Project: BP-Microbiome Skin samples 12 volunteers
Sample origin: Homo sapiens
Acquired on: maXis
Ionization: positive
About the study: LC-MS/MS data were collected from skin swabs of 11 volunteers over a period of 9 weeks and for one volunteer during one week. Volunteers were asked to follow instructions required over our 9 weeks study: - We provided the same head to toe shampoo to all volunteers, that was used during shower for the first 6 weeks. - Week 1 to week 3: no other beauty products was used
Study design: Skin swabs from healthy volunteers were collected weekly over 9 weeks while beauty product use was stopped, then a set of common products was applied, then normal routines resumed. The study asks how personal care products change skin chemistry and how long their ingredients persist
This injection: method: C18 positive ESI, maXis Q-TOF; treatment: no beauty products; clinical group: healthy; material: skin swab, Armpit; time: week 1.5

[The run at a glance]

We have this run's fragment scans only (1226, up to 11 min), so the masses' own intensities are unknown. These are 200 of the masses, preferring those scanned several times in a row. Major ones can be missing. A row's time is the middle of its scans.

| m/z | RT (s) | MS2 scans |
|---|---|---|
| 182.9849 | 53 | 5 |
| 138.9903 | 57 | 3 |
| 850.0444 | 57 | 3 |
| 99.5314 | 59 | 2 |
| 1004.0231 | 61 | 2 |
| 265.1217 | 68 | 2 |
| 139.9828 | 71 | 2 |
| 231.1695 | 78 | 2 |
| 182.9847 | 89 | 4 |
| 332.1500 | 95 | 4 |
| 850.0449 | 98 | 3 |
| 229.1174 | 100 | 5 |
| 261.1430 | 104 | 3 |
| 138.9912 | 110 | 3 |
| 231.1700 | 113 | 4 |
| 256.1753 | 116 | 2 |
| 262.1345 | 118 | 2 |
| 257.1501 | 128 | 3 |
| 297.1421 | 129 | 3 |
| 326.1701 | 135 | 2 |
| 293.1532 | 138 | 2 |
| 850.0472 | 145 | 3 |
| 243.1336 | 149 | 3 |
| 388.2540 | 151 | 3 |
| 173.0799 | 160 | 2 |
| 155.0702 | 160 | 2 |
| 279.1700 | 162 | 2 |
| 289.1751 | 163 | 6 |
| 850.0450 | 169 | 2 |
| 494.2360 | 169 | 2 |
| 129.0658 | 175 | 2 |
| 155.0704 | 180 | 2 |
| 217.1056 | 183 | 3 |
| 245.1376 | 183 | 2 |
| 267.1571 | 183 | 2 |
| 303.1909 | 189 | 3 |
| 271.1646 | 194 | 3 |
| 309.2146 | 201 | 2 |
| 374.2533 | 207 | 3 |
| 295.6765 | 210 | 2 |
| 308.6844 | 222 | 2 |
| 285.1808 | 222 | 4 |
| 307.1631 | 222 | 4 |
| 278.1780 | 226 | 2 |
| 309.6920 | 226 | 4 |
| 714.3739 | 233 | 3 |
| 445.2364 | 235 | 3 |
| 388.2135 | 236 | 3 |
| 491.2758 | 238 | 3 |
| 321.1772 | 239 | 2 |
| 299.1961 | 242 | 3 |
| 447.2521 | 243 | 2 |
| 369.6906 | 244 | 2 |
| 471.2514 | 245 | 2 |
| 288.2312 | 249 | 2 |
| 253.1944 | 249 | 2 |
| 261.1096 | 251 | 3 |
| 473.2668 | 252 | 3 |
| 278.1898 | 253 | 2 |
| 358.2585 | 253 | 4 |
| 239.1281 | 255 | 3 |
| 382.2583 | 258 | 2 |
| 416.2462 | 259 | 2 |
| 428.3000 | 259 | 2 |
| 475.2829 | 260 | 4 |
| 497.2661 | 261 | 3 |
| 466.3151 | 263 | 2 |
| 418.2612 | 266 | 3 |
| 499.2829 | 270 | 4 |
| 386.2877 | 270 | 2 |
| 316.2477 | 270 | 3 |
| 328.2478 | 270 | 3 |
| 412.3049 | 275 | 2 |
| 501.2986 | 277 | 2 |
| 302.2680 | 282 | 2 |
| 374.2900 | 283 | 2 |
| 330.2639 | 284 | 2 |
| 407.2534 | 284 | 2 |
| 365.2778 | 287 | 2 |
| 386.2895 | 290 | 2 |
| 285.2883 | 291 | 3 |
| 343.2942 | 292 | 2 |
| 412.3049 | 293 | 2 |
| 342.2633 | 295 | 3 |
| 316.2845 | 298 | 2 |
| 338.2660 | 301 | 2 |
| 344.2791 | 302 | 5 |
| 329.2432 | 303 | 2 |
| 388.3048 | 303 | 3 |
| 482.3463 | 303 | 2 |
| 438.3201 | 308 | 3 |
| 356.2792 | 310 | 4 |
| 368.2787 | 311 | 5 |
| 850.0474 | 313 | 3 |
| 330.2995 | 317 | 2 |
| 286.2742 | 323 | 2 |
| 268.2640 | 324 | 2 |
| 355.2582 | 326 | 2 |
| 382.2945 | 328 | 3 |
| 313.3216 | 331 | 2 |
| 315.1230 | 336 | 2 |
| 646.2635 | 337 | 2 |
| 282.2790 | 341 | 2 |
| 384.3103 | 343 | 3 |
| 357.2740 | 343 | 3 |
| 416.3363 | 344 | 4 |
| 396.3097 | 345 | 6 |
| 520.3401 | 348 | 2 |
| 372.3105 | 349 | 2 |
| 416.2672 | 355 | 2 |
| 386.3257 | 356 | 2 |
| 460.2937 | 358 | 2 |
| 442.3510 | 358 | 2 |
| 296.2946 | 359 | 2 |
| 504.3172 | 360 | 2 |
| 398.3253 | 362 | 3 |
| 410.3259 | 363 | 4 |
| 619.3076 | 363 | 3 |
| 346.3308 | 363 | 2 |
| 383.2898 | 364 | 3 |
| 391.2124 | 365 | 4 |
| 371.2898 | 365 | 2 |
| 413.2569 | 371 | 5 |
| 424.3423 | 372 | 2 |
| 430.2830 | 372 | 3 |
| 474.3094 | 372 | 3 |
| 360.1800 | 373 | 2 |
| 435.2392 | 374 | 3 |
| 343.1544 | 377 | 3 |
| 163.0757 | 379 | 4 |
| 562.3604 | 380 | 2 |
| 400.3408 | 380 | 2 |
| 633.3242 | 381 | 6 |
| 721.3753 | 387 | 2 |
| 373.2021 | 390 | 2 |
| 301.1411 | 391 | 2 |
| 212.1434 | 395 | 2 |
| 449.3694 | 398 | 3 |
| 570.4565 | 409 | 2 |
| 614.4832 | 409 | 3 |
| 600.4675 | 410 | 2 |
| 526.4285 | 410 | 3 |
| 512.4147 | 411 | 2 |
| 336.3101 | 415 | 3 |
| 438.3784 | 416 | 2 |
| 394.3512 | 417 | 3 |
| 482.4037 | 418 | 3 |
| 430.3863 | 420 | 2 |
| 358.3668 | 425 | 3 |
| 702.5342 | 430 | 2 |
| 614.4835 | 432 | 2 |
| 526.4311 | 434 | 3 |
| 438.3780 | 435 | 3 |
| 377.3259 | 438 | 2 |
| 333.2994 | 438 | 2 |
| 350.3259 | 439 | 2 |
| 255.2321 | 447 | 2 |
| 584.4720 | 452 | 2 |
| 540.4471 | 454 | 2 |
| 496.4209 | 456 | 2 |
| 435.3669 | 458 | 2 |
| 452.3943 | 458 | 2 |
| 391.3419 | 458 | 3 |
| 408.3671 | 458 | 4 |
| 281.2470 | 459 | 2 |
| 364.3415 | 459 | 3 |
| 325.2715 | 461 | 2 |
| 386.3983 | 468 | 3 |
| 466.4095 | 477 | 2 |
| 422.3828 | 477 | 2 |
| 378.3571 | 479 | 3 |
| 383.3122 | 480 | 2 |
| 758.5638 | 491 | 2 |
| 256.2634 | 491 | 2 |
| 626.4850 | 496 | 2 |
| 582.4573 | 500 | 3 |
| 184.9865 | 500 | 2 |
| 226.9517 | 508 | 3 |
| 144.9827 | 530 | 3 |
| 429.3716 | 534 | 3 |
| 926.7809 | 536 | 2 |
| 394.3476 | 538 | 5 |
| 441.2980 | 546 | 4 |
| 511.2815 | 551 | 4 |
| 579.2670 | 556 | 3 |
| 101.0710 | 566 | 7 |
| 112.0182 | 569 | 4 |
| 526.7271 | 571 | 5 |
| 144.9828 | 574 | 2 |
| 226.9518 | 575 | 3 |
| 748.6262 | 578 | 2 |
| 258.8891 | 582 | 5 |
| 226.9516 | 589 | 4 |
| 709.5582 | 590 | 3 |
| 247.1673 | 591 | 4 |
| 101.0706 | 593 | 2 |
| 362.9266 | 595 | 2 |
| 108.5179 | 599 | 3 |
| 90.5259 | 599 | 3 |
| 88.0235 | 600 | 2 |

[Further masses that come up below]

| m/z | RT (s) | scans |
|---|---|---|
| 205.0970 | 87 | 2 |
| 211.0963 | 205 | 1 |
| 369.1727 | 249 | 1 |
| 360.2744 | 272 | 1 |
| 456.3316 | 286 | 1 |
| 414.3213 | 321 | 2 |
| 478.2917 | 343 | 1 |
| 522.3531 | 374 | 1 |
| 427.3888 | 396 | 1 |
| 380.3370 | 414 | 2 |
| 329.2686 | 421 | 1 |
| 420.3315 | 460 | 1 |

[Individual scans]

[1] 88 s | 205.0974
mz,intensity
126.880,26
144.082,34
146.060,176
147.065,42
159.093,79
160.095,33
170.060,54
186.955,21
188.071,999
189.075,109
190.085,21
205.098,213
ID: [M+H]+ of C11H12N2O2, probably Tryptophan, NC(Cc1c[nH]c2ccccc12)C(=O)O. Confidence 0.87. Likely class: Indoles and derivatives. A better scan would help confirm this.
Possible structures for C11H12N2O2 [M+H]+ (probability): Tryptophan, NC(Cc1c[nH]c2ccccc12)C(=O)O, p=87% | not listed, p=13%
Fragment ions: 146.060 C9H8NO+ (C2H5NO lost) | 170.060 C11H8NO+ (H2O + NH3 lost) | 188.071 C11H10NO2+ (NH3 lost) | 205.098 C11H13N2O2+ precursor

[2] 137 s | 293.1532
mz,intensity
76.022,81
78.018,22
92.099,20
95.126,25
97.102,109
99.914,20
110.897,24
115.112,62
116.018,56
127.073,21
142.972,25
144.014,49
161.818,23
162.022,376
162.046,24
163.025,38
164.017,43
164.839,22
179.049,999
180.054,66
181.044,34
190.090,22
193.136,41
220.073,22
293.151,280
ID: Likely S-(1-hydroxy-3-methylhexan-3-yl)-cysteinylglycine, CCCC(C)(CCO)SCC(N)C(=O)NCC(=O)O or a close isomer (C12H24N2O4S, [M+H]+). Confidence 0.72. Likely class: Carboxylic acids and derivatives.
Fragment ions: 76.022 C2H6NS+ | 97.102 C7H13+ | 115.112 C7H15O+ | 162.022 C5H8NO3S+ | 179.049 C5H11N2O3S+ | 193.136 C8H21N2OS+ | 293.151 C12H25N2O4S+ precursor

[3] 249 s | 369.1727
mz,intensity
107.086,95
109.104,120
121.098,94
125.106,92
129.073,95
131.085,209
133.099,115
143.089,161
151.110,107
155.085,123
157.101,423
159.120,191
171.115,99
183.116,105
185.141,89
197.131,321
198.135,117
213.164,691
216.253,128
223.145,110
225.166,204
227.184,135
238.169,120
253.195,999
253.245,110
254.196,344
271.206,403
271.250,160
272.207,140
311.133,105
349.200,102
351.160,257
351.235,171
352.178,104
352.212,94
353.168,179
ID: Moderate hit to dehydroepiandrosterone sulfate, CC12CCC3C(CC=C4CC(OS(=O)(=O)O)CCC43C)C1CCC2=O; C19H28O5S as [M+H]+. The formula is firmer than the structure.
Fragment ions: 107.086 C8H11+ | 131.085 C10H11+ | 143.089 C8H15S+ | 155.085 C12H11+ | 157.101 C12H13+ | 159.120 C9H19S+ | 171.115 C13H15+ | 183.116 C14H15+ | 197.131 C15H17+ | 213.164 C16H21+ | 271.206 C19H27O+ (H2O4S lost) | 311.133 C16H23O4S+ (C3H6O lost) | 351.160 C19H27O4S+ (H2O lost)

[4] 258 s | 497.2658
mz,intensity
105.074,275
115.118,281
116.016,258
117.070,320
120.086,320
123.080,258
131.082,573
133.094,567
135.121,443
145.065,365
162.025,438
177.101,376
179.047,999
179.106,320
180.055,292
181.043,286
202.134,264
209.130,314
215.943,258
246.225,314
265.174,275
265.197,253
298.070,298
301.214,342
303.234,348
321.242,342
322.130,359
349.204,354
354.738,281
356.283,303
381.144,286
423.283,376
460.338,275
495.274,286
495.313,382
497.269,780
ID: [M+H]+ of C25H40N2O6S; a weak lead is LTD4, CCCCCC=CCC=CC=CC=CC(SCC(N)C(=O)NCC(=O)O)C(O)CCCC(=O)O or something close to it. Confidence 0.61.
Fragment ions: 105.074 C5H13S+ | 116.016 C4H6NOS+ | 117.070 C9H9+ | 123.080 C8H11O+ | 131.082 C5H11N2O2+ | 145.065 C10H9O+ | 177.101 C10H13N2O+ | 179.047 C5H11N2O3S+ | 179.106 C11H15O2+ | 181.043 C8H9N2OS+ | 246.225 C14H32NS+ | 321.242 C20H33O3+ | 381.144 C18H25N2O5S+ | 423.283 C23H39N2O5+ (C2H2OS lost) | 497.269 C25H41N2O6S+ precursor

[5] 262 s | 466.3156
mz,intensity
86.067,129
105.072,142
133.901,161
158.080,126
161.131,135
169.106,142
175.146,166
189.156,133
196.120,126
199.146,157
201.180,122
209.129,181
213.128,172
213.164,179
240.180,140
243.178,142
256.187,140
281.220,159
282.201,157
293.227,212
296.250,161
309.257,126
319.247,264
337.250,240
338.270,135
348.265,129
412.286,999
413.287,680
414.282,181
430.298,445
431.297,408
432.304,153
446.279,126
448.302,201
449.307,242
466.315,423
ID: [M+H]+ of C26H43NO6; a weak lead is glycocholic acid, CC(CCC(=O)NCC(=O)O)C1CCC2C3C(O)CC4CC(O)CCC4(C)C3CC(O)C12C or something close to it. Confidence 0.58.
Fragment ions: 158.080 C7H12NO3+ | 161.131 C12H17+ | 213.128 C15H17O+ | 213.164 C16H21+ | 309.257 C23H33+ | 319.247 C17H35O5+ | 337.250 C24H33O+ | 338.270 C20H36NO3+ | 412.286 C26H38NO3+ (3 H2O lost) | 413.287 C23H41O6+ (C3H3N lost) | 414.282 C22H40NO6+ (C4H4 lost) | 430.298 C26H40NO4+ (2 H2O lost) | 448.302 C26H42NO5+ (H2O lost) | 466.315 C26H44NO6+ precursor

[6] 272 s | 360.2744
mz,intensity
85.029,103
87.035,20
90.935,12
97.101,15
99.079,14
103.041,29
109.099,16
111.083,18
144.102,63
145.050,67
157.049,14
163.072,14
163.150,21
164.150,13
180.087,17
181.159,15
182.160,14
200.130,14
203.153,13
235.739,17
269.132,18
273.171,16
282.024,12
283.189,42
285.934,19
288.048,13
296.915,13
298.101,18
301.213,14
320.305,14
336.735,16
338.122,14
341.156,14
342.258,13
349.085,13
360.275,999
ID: Level 3: CAR 12:0;O | C19H37NO5 | [M+H]+.
Fragment ions: 85.029 C4H5O2+ | 97.101 C7H13+ | 99.079 C6H11O+ | 144.102 C7H14NO2+ | 145.050 C6H9O4+ | 157.049 C7H9O4+ | 180.087 C6H14NO5+ | 181.159 C12H21O+ | 273.171 C14H25O5+ (C5H13N lost) | 283.189 C16H27O4+ | 360.275 C19H38NO5+ precursor

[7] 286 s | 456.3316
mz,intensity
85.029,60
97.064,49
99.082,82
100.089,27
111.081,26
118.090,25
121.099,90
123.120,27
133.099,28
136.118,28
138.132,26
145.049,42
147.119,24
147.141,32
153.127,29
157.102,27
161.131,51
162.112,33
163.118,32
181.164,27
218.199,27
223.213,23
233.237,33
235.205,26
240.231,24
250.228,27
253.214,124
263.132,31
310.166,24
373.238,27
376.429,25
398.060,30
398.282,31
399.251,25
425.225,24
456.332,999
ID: Level 3: CAR 18:2;O2 | C25H45NO6 | [M+H]+. Only the carbons, unsaturation and extra oxygens of the chain are known.
Fragment ions: 85.029 C4H5O2+ | 97.064 C6H9O+ | 111.081 C7H11O+ | 145.049 C6H9O4+ | 153.127 C10H17O+ | 157.102 C12H13+ | 161.131 C12H17+ | 162.112 C7H16NO3+ | 235.205 C16H27O+ | 240.231 C15H30NO+ | 456.332 C25H46NO6+ precursor

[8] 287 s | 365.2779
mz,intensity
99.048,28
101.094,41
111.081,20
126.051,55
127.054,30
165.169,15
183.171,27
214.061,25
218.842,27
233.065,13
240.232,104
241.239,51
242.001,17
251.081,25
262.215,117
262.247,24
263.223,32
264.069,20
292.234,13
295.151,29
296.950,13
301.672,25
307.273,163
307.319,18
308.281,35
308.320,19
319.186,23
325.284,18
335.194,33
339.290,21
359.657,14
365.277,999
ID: [M+Na]+ of C19H38N2O3: Lauramidopropyl betaine, CCCCCCCCCCCC(=O)NCCC[N+](C)(C)CC(=O)[O-], or an isomer much like it. Confidence 1.00.
Fragment ions: 111.081 C7H11O+ | 126.051 C4H9NNaO2+ | 127.054 C10H7+ | 240.232 C15H30NO+ | 365.277 C19H38N2NaO3+ precursor

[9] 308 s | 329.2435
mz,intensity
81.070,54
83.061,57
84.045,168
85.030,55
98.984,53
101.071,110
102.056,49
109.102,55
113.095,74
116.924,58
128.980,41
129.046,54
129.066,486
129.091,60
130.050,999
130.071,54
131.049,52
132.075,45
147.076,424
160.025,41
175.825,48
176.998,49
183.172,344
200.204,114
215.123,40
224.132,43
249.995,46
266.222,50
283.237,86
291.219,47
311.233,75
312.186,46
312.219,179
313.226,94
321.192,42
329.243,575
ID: Likely 5-amino-2-(dodecanoylamino)-5-oxopentanoic acid, CCCCCCCCCCCC(=O)NC(CCC(N)=O)C(=O)O or a close isomer (C17H32N2O4, [M+H]+). Confidence 0.86. Likely class: Carboxylic acids and derivatives.
Fragment ions: 81.070 C6H9+ | 83.061 C4H7N2+ | 84.045 C4H6NO+ | 101.071 C4H9N2O+ | 102.056 C4H8NO2+ | 109.102 C8H13+ | 113.095 C7H13O+ | 129.046 C8H5N2+ | 129.066 C5H9N2O2+ | 129.091 C7H13O2+ | 130.050 C5H8NO3+ | 131.049 C9H7O+ | 147.076 C5H11N2O3+ | 283.237 C16H31N2O2+ (CH2O2 lost) | 311.233 C17H31N2O3+ (H2O lost) | 312.219 C17H30NO4+ (NH3 lost) | 329.243 C17H33N2O4+ precursor

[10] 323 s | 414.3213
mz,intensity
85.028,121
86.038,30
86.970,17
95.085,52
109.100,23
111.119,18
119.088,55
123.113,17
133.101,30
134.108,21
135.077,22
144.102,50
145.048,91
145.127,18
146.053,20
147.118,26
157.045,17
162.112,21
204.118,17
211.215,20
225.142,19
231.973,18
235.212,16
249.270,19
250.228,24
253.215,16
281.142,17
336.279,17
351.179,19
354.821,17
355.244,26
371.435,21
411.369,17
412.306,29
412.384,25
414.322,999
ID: acylcarnitine; CAR 16:1;O; C23H43NO5; [M+H]+.
Fragment ions: 85.028 C4H5O2+ | 95.085 C7H11+ | 109.100 C8H13+ | 133.101 C10H13+ | 144.102 C7H14NO2+ | 145.048 C6H9O4+ | 147.118 C11H15+ | 162.112 C7H16NO3+ | 253.215 C16H29O2+ | 355.244 C20H35O5+ (C3H9N lost) | 414.322 C23H44NO5+ precursor

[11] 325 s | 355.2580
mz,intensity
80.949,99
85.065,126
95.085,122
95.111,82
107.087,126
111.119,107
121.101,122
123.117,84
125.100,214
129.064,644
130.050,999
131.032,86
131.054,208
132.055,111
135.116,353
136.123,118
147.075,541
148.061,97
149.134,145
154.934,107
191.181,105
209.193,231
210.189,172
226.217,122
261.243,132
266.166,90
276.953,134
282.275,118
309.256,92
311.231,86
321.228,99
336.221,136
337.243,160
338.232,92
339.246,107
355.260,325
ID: A weak lead: FA 14:1 amide of glutamine, C19H34N2O4, [M+H]+. Confidence 0.58.
Fragment ions: 85.065 C5H9O+ | 95.085 C7H11+ | 107.087 C8H11+ | 121.101 C9H13+ | 123.117 C9H15+ | 129.064 C5H9N2O2+ | 130.050 C5H8NO3+ | 135.116 C10H15+ | 147.075 C5H11N2O3+ | 148.061 C5H10NO4+ | 191.181 C14H23+ | 226.217 C14H28NO+ | 261.243 C15H33O3+ (C4H2N2O lost) | 309.256 C18H33N2O2+ (CH2O2 lost) | 311.231 C17H31N2O3+ (C2H4O lost) | 338.232 C19H32NO4+ (NH3 lost) | 355.260 C19H35N2O4+ precursor

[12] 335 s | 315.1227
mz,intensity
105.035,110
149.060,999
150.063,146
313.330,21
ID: [M+H]+ of C18H18O5, probably Diethylene glycol dibenzoate, O=C(OCCOCCOC(=O)c1ccccc1)c1ccccc1. A better scan would help confirm this. Confidence 0.87.
Possible structures for C18H18O5 [M+H]+ (probability): Diethylene glycol dibenzoate, O=C(OCCOCCOC(=O)c1ccccc1)c1ccccc1, p=87% | not listed, p=13%
Fragment ions: 149.060 C9H9O2+ (*CCOC(=O)c1ccccc1)

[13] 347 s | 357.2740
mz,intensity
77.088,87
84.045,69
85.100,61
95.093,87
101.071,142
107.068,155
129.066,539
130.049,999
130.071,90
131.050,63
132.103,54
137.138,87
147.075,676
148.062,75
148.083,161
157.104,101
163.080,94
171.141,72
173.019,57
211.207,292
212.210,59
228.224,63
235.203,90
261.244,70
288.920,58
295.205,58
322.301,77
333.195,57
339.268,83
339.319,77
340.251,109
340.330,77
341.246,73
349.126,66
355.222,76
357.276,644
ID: Likely Gln-C14:0, CCCCCCCCCCCCCC(=O)NC(CCC(N)=O)C(=O)O or a close isomer (C19H36N2O4, [M+H]+). Confidence 0.75.
Possible structures for C19H36N2O4 [M+H]+ (probability): Gln-C14:0, CCCCCCCCCCCCCC(=O)NC(CCC(N)=O)C(=O)O, p=43% | 5-amino-5-oxo-4-(tetradecanoylamino)pentanoic acid, CCCCCCCCCCCCCC(=O)NC(CCC(=O)O)C(N)=O, p=4% | not listed, p=53%
Fragment ions: 84.045 C4H6NO+ | 85.100 C6H13+ | 101.071 C4H9N2O+ | 129.066 C5H9N2O2+ | 130.049 C5H8NO3+ | 147.075 C5H11N2O3+ | 211.207 C14H27O+ | 235.203 C11H27N2O3+ | 341.246 C18H33N2O4+ (CH4 lost) | 357.276 C19H37N2O4+ precursor

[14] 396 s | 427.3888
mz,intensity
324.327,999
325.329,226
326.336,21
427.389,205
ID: [M+H]+ of C25H50N2O3; a weak lead is carboxymethyl-dimethyl-[3-(octadecanoylamino)propyl]azanium, CCCCCCCCCCCCCCCCCC(=O)NCCC[N+](C)(C)CC(=O)[O-] or something close to it. Confidence 0.69.
Fragment ions: 324.327 C21H42NO+ | 427.389 C25H51N2O3+ precursor

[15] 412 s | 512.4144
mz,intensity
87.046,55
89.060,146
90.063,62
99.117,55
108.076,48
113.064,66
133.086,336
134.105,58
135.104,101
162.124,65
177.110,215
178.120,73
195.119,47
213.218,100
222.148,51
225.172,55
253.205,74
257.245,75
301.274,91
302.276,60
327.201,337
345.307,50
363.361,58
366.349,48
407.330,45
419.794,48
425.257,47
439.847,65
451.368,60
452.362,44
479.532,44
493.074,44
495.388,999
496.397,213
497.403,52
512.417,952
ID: [M+NH4]+ of C26H54O8; a weak lead is Dodecylheptaglycol, CCCCCCCCCCCCOCCOCCOCCOCCOCCOCCOCCO or something close to it. Confidence 0.64. Likely class: Organooxygen compounds.
Fragment ions: 89.060 C4H9O2+ | 99.117 C7H15+ | 133.086 C6H13O3+ | 222.148 C13H20NO2+ | 257.245 C16H33O2+ | 327.201 C14H31O8+ | 363.361 C25H47O+ | 452.362 C23H50NO7+ (C3H8O lost) | 495.388 C26H55O8+ (NH3 lost) | 512.417 C26H58NO8+ precursor

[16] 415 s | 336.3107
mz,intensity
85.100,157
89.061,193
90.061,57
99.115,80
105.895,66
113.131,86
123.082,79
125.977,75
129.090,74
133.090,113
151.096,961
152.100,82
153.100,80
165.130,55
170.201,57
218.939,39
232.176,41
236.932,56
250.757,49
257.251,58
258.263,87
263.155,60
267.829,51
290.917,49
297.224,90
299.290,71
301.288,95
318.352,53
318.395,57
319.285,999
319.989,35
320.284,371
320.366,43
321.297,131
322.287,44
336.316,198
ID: [M+NH4]+ of C18H38O4; a weak lead is Triethylene Glycol Monododecyl Ether, CCCCCCCCCCCCOCCOCCOCCO or something close to it. A better scan would help confirm this. Confidence 0.56.
Fragment ions: 85.100 C6H13+ | 99.115 C7H15+ | 113.131 C8H17+ | 129.090 C7H13O2+ | 151.096 C6H15O4+ | 319.285 C18H39O4+ (NH3 lost)

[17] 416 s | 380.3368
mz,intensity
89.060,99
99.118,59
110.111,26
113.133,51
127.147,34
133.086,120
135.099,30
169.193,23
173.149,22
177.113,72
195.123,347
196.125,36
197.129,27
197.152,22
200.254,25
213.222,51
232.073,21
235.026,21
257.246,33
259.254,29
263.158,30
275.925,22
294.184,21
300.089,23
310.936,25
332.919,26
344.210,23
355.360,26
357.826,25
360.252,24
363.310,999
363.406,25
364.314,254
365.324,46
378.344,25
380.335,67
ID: Likely 3,6,9,12-Tetraoxatetracosan-1-ol, CCCCCCCCCCCCOCCOCCOCCOCCO or a close isomer (C20H42O5, [M+NH4]+). Confidence 0.81. Likely class: Organooxygen compounds.
Fragment ions: 99.118 C7H15+ | 113.133 C8H17+ | 195.123 C8H19O5+ | 363.310 C20H43O5+ (NH3 lost) | 380.335 C20H46NO5+ precursor

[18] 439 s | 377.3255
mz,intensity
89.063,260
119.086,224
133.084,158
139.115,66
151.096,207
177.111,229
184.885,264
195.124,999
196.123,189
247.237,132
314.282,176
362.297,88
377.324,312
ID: [M+H]+ of C21H44O5; a weak lead is 2-[2-[2-(2-tridecoxyethoxy)ethoxy]ethoxy]ethanol, CCCCCCCCCCCCCOCCOCCOCCOCCO or something close to it. Confidence 0.52. Likely class: Organooxygen compounds.
Fragment ions: 119.086 C9H11+ | 151.096 C6H15O4+ | 195.124 C8H19O5+ | 377.324 C21H45O5+ precursor

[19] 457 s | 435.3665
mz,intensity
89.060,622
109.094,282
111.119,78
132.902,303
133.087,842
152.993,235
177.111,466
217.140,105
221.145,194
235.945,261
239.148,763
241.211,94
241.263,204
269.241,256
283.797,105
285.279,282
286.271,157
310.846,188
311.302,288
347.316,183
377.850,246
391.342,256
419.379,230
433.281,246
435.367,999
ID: [M+H]+ of C24H50O6; a weak lead is CCCCCCCCCCCCCCOCCOCCOCCOCCOCCO or something close to it. Confidence 0.60.
Fragment ions: 239.148 C10H23O6+ | 285.279 C18H37O2+ | 347.316 C20H43O4+ (C4H8O2 lost) | 391.342 C22H47O5+ (C2H4O lost) | 435.367 C24H51O6+ precursor

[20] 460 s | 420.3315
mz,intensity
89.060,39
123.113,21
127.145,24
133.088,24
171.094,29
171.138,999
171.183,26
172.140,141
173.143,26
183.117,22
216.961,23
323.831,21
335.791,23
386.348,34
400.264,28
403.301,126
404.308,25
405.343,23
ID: [M+NH4]+ of C22H42O6; best candidate, uncertain: Triethylene glycol bis(2-ethylhexanoate), CCCCC(CC)C(=O)OCCOCCOCCOC(=O)C(CC)CCCC. A better scan would help confirm this. Confidence 0.53.
Possible structures for C22H42O6 [M+NH4]+ (probability): Triethylene glycol bis(2-ethylhexanoate), CCCCC(CC)C(=O)OCCOCCOCCOC(=O)C(CC)CCCC, p=53% | 2-[2-(2-octanoyloxyethoxy)ethoxy]ethyl octanoate, CCCCCCCC(=O)OCCOCCOCCOC(=O)CCCCCCC, p=10% | not listed, p=37%
Fragment ions: 171.138 C10H19O2+

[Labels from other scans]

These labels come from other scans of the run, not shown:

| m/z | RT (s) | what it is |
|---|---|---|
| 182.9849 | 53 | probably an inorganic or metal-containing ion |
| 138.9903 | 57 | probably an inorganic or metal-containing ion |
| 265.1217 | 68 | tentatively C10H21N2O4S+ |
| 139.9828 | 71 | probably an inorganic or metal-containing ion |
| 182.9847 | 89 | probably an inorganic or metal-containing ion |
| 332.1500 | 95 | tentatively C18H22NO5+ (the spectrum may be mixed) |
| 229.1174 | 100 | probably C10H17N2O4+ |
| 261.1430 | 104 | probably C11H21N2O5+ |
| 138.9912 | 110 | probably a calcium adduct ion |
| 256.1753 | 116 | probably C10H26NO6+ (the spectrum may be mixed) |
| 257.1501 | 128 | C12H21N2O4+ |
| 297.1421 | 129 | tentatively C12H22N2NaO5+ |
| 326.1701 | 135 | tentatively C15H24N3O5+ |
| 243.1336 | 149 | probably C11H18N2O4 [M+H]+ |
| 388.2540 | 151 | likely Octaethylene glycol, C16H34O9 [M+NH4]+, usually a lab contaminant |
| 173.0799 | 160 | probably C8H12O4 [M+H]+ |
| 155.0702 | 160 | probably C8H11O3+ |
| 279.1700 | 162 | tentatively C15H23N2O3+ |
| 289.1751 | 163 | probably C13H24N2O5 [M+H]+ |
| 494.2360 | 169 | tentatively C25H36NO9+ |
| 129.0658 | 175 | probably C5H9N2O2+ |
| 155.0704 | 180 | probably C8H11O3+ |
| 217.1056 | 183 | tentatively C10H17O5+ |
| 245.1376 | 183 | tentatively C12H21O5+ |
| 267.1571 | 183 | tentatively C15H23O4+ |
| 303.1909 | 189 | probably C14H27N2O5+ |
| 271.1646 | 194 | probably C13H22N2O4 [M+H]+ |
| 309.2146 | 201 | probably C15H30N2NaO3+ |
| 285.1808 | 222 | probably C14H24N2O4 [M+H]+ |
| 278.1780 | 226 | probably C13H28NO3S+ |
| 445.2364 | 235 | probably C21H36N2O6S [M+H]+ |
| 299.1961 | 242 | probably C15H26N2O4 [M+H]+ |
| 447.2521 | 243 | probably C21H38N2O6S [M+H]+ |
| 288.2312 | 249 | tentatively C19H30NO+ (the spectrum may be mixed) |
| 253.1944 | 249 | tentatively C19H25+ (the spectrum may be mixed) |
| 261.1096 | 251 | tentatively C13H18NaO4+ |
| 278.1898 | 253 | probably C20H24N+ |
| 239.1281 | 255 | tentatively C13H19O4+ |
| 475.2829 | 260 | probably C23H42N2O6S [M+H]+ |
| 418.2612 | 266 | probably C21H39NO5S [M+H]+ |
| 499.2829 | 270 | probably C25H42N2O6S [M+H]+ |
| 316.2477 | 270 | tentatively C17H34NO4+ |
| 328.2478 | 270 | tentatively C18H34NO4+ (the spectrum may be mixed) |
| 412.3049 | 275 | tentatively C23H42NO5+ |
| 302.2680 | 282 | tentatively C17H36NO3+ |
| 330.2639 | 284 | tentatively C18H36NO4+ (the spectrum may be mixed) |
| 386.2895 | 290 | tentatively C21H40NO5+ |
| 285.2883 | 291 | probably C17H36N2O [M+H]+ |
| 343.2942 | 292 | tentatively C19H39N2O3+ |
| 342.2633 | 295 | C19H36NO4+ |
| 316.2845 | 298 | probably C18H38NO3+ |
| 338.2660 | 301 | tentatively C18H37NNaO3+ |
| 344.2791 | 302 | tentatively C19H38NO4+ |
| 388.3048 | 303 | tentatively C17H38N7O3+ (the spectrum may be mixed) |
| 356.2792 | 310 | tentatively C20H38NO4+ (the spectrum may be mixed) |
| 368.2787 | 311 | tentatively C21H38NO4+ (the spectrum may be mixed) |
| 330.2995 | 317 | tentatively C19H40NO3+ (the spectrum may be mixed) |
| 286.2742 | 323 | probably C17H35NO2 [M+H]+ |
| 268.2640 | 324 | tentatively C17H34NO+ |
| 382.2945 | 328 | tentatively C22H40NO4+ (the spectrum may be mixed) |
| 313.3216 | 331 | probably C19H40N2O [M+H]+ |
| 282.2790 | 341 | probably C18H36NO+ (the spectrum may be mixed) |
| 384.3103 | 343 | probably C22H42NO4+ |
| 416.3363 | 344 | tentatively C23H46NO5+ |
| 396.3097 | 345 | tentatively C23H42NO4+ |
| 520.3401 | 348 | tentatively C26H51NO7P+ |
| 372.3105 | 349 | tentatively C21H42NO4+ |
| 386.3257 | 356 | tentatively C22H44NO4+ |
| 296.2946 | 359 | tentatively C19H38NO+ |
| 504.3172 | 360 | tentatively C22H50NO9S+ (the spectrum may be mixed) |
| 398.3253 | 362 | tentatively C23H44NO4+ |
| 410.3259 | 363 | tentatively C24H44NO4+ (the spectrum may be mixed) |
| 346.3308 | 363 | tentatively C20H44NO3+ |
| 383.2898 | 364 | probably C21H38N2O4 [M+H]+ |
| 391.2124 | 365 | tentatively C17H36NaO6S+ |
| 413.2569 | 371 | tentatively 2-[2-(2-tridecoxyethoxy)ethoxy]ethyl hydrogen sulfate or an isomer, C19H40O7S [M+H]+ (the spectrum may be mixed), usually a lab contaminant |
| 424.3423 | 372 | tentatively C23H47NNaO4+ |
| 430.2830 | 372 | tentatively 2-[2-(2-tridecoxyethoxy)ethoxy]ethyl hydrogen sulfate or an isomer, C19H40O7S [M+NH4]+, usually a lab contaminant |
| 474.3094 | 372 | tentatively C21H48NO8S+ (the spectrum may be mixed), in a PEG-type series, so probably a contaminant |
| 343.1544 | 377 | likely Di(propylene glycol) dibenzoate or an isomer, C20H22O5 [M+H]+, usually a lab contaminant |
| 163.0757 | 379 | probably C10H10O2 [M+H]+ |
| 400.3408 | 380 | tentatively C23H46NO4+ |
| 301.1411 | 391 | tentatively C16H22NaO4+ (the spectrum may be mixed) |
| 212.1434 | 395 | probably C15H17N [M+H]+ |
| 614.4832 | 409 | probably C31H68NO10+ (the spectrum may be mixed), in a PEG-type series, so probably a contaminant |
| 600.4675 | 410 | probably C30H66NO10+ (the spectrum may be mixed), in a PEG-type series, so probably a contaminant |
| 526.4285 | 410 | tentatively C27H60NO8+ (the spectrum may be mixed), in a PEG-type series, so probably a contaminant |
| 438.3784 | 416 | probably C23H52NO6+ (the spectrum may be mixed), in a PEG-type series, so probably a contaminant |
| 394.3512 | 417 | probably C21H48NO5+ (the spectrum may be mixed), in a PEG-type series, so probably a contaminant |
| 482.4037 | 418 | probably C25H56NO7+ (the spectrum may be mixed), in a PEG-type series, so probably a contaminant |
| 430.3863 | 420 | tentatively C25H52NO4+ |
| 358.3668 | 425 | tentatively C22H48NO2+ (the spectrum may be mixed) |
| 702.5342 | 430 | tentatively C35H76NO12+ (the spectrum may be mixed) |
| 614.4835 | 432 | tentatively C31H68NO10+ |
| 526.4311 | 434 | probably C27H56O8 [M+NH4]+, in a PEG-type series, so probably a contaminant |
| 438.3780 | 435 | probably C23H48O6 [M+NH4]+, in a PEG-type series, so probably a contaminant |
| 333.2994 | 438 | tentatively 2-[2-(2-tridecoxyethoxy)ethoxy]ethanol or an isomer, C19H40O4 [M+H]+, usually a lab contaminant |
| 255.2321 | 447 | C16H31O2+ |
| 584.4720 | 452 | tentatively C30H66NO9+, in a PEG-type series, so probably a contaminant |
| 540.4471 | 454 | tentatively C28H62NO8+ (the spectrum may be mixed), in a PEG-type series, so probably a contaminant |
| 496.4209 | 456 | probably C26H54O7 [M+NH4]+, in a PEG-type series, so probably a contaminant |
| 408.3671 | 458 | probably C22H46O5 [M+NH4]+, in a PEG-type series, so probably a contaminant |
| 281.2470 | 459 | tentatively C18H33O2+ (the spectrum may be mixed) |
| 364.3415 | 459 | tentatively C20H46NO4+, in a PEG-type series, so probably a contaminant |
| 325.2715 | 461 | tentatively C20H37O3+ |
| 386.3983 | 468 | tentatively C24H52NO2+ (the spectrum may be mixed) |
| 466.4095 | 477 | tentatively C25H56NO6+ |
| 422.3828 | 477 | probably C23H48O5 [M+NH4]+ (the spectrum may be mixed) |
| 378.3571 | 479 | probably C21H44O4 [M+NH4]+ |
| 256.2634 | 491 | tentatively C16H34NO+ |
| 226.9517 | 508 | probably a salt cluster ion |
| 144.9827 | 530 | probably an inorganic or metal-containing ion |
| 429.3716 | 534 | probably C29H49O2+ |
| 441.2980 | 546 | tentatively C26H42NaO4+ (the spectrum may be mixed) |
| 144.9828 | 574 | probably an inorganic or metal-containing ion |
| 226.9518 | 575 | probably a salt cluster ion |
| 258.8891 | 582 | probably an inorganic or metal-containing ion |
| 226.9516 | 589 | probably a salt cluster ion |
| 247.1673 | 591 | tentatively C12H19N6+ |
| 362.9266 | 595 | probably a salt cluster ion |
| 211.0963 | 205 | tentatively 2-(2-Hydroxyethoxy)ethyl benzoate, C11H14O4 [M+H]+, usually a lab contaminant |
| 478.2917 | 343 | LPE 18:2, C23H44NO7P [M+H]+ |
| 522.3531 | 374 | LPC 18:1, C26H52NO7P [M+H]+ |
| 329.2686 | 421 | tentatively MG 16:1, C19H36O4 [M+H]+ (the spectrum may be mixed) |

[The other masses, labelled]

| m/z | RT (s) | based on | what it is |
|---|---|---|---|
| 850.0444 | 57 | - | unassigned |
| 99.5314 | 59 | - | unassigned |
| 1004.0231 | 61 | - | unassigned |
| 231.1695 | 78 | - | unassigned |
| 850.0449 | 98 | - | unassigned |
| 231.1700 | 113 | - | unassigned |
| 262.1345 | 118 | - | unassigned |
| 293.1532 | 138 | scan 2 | likely S-(1-hydroxy-3-methylhexan-3-yl)-cysteinylglycine or an isomer, C12H24N2O4S [M+H]+ |
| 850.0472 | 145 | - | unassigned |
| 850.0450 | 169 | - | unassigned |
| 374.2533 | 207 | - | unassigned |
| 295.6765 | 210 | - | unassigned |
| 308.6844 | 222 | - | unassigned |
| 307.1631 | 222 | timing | probably [M+Na]+ of the molecule that gives 285.1808 (C14H24N2O4) |
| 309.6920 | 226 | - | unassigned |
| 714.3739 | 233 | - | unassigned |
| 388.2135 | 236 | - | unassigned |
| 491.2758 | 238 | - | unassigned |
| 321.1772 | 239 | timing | probably [M+Na]+ of the molecule that gives 299.1961 (C15H26N2O4) |
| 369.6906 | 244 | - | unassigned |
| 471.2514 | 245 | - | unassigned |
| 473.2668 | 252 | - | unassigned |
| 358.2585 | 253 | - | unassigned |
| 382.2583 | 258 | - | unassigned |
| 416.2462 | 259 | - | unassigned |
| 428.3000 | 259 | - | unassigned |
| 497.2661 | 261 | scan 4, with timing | tentatively LTD4 or an isomer, C25H40N2O6S [M+H]+, though it may just be [M+Na]+ of the molecule that gives 475.2829 (C23H42N2O6S) |
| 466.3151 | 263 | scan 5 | tentatively glycocholic acid or an isomer, C26H43NO6 [M+H]+ |
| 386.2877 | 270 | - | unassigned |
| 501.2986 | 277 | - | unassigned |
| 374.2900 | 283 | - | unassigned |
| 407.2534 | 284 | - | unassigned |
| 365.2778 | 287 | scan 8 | Lauramidopropyl betaine or an isomer, C19H38N2O3 [M+Na]+, usually a lab contaminant |
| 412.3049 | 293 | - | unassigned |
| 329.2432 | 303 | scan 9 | likely 5-amino-2-(dodecanoylamino)-5-oxopentanoic acid or an isomer, C17H32N2O4 [M+H]+ |
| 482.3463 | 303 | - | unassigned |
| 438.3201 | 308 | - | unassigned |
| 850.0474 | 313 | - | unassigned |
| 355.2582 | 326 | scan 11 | tentatively FA 14:1 amide of glutamine, C19H34N2O4 [M+H]+ |
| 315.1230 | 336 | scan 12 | likely Diethylene glycol dibenzoate, C18H18O5 [M+H]+, usually a lab contaminant |
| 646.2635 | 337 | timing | probably [2M+NH4]+ of the molecule that gives 315.1230 (likely Diethylene glycol dibenzoate), usually a lab contaminant |
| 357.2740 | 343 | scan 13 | likely Gln-C14:0 or an isomer, C19H36N2O4 [M+H]+ |
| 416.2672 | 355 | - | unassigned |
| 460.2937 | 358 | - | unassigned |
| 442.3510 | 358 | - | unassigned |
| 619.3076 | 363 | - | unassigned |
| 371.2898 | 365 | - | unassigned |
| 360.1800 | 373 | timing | probably [M+NH4]+ of the molecule that gives 343.1544 (likely Di(propylene glycol) dibenzoate or an isomer), usually a lab contaminant |
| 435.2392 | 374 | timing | probably [M+Na]+ of the molecule that gives 413.2569 (C19H40O7S), usually a lab contaminant |
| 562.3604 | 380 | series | probably a PEG-type polymer or detergent, one of a series with steps of C2H4O |
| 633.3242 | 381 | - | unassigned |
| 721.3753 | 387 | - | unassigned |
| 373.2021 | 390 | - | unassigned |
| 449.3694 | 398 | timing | probably [M+Na]+ of the molecule that gives 427.3888 (C25H50N2O3), usually a lab contaminant |
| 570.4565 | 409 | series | probably a PEG-type polymer or detergent, one of a series with steps of C2H4O |
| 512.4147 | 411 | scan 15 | tentatively Dodecylheptaglycol or an isomer, C26H54O8 [M+NH4]+, usually a lab contaminant |
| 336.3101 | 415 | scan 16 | tentatively Triethylene Glycol Monododecyl Ether or an isomer, C18H38O4 [M+NH4]+, usually a lab contaminant |
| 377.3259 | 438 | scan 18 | tentatively 2-[2-[2-(2-tridecoxyethoxy)ethoxy]ethoxy]ethanol or an isomer, C21H44O5 [M+H]+, usually a lab contaminant |
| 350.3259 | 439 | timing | probably [M+NH4]+ of the molecule that gives 333.2994 (tentatively 2-[2-(2-tridecoxyethoxy)ethoxy]ethanol or an isomer), usually a lab contaminant |
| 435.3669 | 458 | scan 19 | tentatively CCCCCCCCCCCCCCOCCOCCOCCOCCOCCO or an isomer, C24H50O6 [M+H]+, usually a lab contaminant |
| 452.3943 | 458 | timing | probably [M+NH4]+ of the molecule that gives 435.3669 (tentatively CCCCCCCCCCCCCCOCCOCCOCCOCCOCCO or an isomer), usually a lab contaminant |
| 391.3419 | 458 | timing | probably [M+H]+ of the molecule that gives 408.3671 (C22H46O5), in a PEG-type series, so probably a contaminant |
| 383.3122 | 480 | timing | probably [M+Na]+ of the molecule that gives 378.3571 (C21H44O4) |
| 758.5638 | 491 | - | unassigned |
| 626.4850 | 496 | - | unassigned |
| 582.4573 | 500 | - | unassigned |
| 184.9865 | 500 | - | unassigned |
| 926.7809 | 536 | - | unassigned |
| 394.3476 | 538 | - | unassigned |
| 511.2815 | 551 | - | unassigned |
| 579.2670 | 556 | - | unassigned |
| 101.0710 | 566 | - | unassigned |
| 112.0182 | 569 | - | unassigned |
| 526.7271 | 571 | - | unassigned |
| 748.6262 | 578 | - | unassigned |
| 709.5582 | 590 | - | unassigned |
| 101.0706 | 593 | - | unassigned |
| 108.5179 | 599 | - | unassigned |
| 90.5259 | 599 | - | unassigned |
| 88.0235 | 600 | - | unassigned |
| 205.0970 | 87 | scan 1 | likely Tryptophan, C11H12N2O2 [M+H]+ |
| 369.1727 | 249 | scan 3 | tentatively dehydroepiandrosterone sulfate or an isomer, C19H28O5S [M+H]+ |
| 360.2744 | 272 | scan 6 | CAR 12:0;O, C19H37NO5 [M+H]+ |
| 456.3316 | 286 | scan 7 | CAR 18:2;O2, C25H45NO6 [M+H]+ |
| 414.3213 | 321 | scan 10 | CAR 16:1;O, C23H43NO5 [M+H]+ |
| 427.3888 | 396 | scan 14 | tentatively carboxymethyl-dimethyl-[3-(octadecanoylamino)propyl]azanium or an isomer, C25H50N2O3 [M+H]+, usually a lab contaminant |
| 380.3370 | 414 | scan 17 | likely 3,6,9,12-Tetraoxatetracosan-1-ol or an isomer, C20H42O5 [M+NH4]+, usually a lab contaminant |
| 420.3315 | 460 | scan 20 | tentatively Triethylene glycol bis(2-ethylhexanoate), C22H42O6 [M+NH4]+, usually a lab contaminant |

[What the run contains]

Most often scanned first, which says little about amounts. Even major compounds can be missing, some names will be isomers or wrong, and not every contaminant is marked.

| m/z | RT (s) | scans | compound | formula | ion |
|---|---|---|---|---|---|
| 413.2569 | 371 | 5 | tentatively 2-[2-(2-tridecoxyethoxy)ethoxy]ethyl hydrogen sulfate or an isomer (the spectrum may be mixed), usually a lab contaminant | C19H40O7S | [M+H]+ |
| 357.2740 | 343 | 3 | likely Gln-C14:0 or an isomer | C19H36N2O4 | [M+H]+ |
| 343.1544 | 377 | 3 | likely Di(propylene glycol) dibenzoate or an isomer, usually a lab contaminant | C20H22O5 | [M+H]+ |
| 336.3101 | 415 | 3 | tentatively Triethylene Glycol Monododecyl Ether or an isomer, usually a lab contaminant | C18H38O4 | [M+NH4]+ |
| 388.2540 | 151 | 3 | likely Octaethylene glycol, usually a lab contaminant | C16H34O9 | [M+NH4]+ |
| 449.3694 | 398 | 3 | tentatively carboxymethyl-dimethyl-[3-(octadecanoylamino)propyl]azanium or an isomer, usually a lab contaminant | C25H50N2O3 | probably [M+Na]+ |
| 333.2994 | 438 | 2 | tentatively 2-[2-(2-tridecoxyethoxy)ethoxy]ethanol or an isomer, usually a lab contaminant | C19H40O4 | [M+H]+ |
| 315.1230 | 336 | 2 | likely Diethylene glycol dibenzoate, usually a lab contaminant | C18H18O5 | [M+H]+ |
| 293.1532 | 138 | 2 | likely S-(1-hydroxy-3-methylhexan-3-yl)-cysteinylglycine or an isomer | C12H24N2O4S | [M+H]+ |
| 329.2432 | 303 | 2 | likely 5-amino-2-(dodecanoylamino)-5-oxopentanoic acid or an isomer | C17H32N2O4 | [M+H]+ |
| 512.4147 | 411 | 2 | tentatively Dodecylheptaglycol or an isomer, usually a lab contaminant | C26H54O8 | [M+NH4]+ |
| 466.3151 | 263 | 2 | tentatively glycocholic acid or an isomer | C26H43NO6 | [M+H]+ |
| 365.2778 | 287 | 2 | Lauramidopropyl betaine or an isomer, usually a lab contaminant | C19H38N2O3 | [M+Na]+ |
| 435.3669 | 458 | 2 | tentatively CCCCCCCCCCCCCCOCCOCCOCCOCCOCCO or an isomer, usually a lab contaminant | C24H50O6 | [M+H]+ |
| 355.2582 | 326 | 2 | tentatively FA 14:1 amide of glutamine | C19H34N2O4 | [M+H]+ |
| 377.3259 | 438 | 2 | tentatively 2-[2-[2-(2-tridecoxyethoxy)ethoxy]ethoxy]ethanol or an isomer, usually a lab contaminant | C21H44O5 | [M+H]+ |
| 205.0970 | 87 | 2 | likely Tryptophan | C11H12N2O2 | [M+H]+ |
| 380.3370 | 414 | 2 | likely 3,6,9,12-Tetraoxatetracosan-1-ol or an isomer, usually a lab contaminant | C20H42O5 | [M+NH4]+ |
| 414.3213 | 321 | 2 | CAR 16:1;O | C23H43NO5 | [M+H]+ |
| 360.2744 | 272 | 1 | CAR 12:0;O | C19H37NO5 | [M+H]+ |
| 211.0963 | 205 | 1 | tentatively 2-(2-Hydroxyethoxy)ethyl benzoate, usually a lab contaminant | C11H14O4 | [M+H]+ |
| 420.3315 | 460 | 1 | tentatively Triethylene glycol bis(2-ethylhexanoate), usually a lab contaminant | C22H42O6 | [M+NH4]+ |
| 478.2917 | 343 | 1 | LPE 18:2 | C23H44NO7P | [M+H]+ |
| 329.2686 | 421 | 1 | tentatively MG 16:1 (the spectrum may be mixed) | C19H36O4 | [M+H]+ |
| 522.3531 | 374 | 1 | LPC 18:1 | C26H52NO7P | [M+H]+ |
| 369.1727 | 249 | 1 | tentatively dehydroepiandrosterone sulfate or an isomer | C19H28O5S | [M+H]+ |
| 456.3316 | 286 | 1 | CAR 18:2;O2 | C25H45NO6 | [M+H]+ |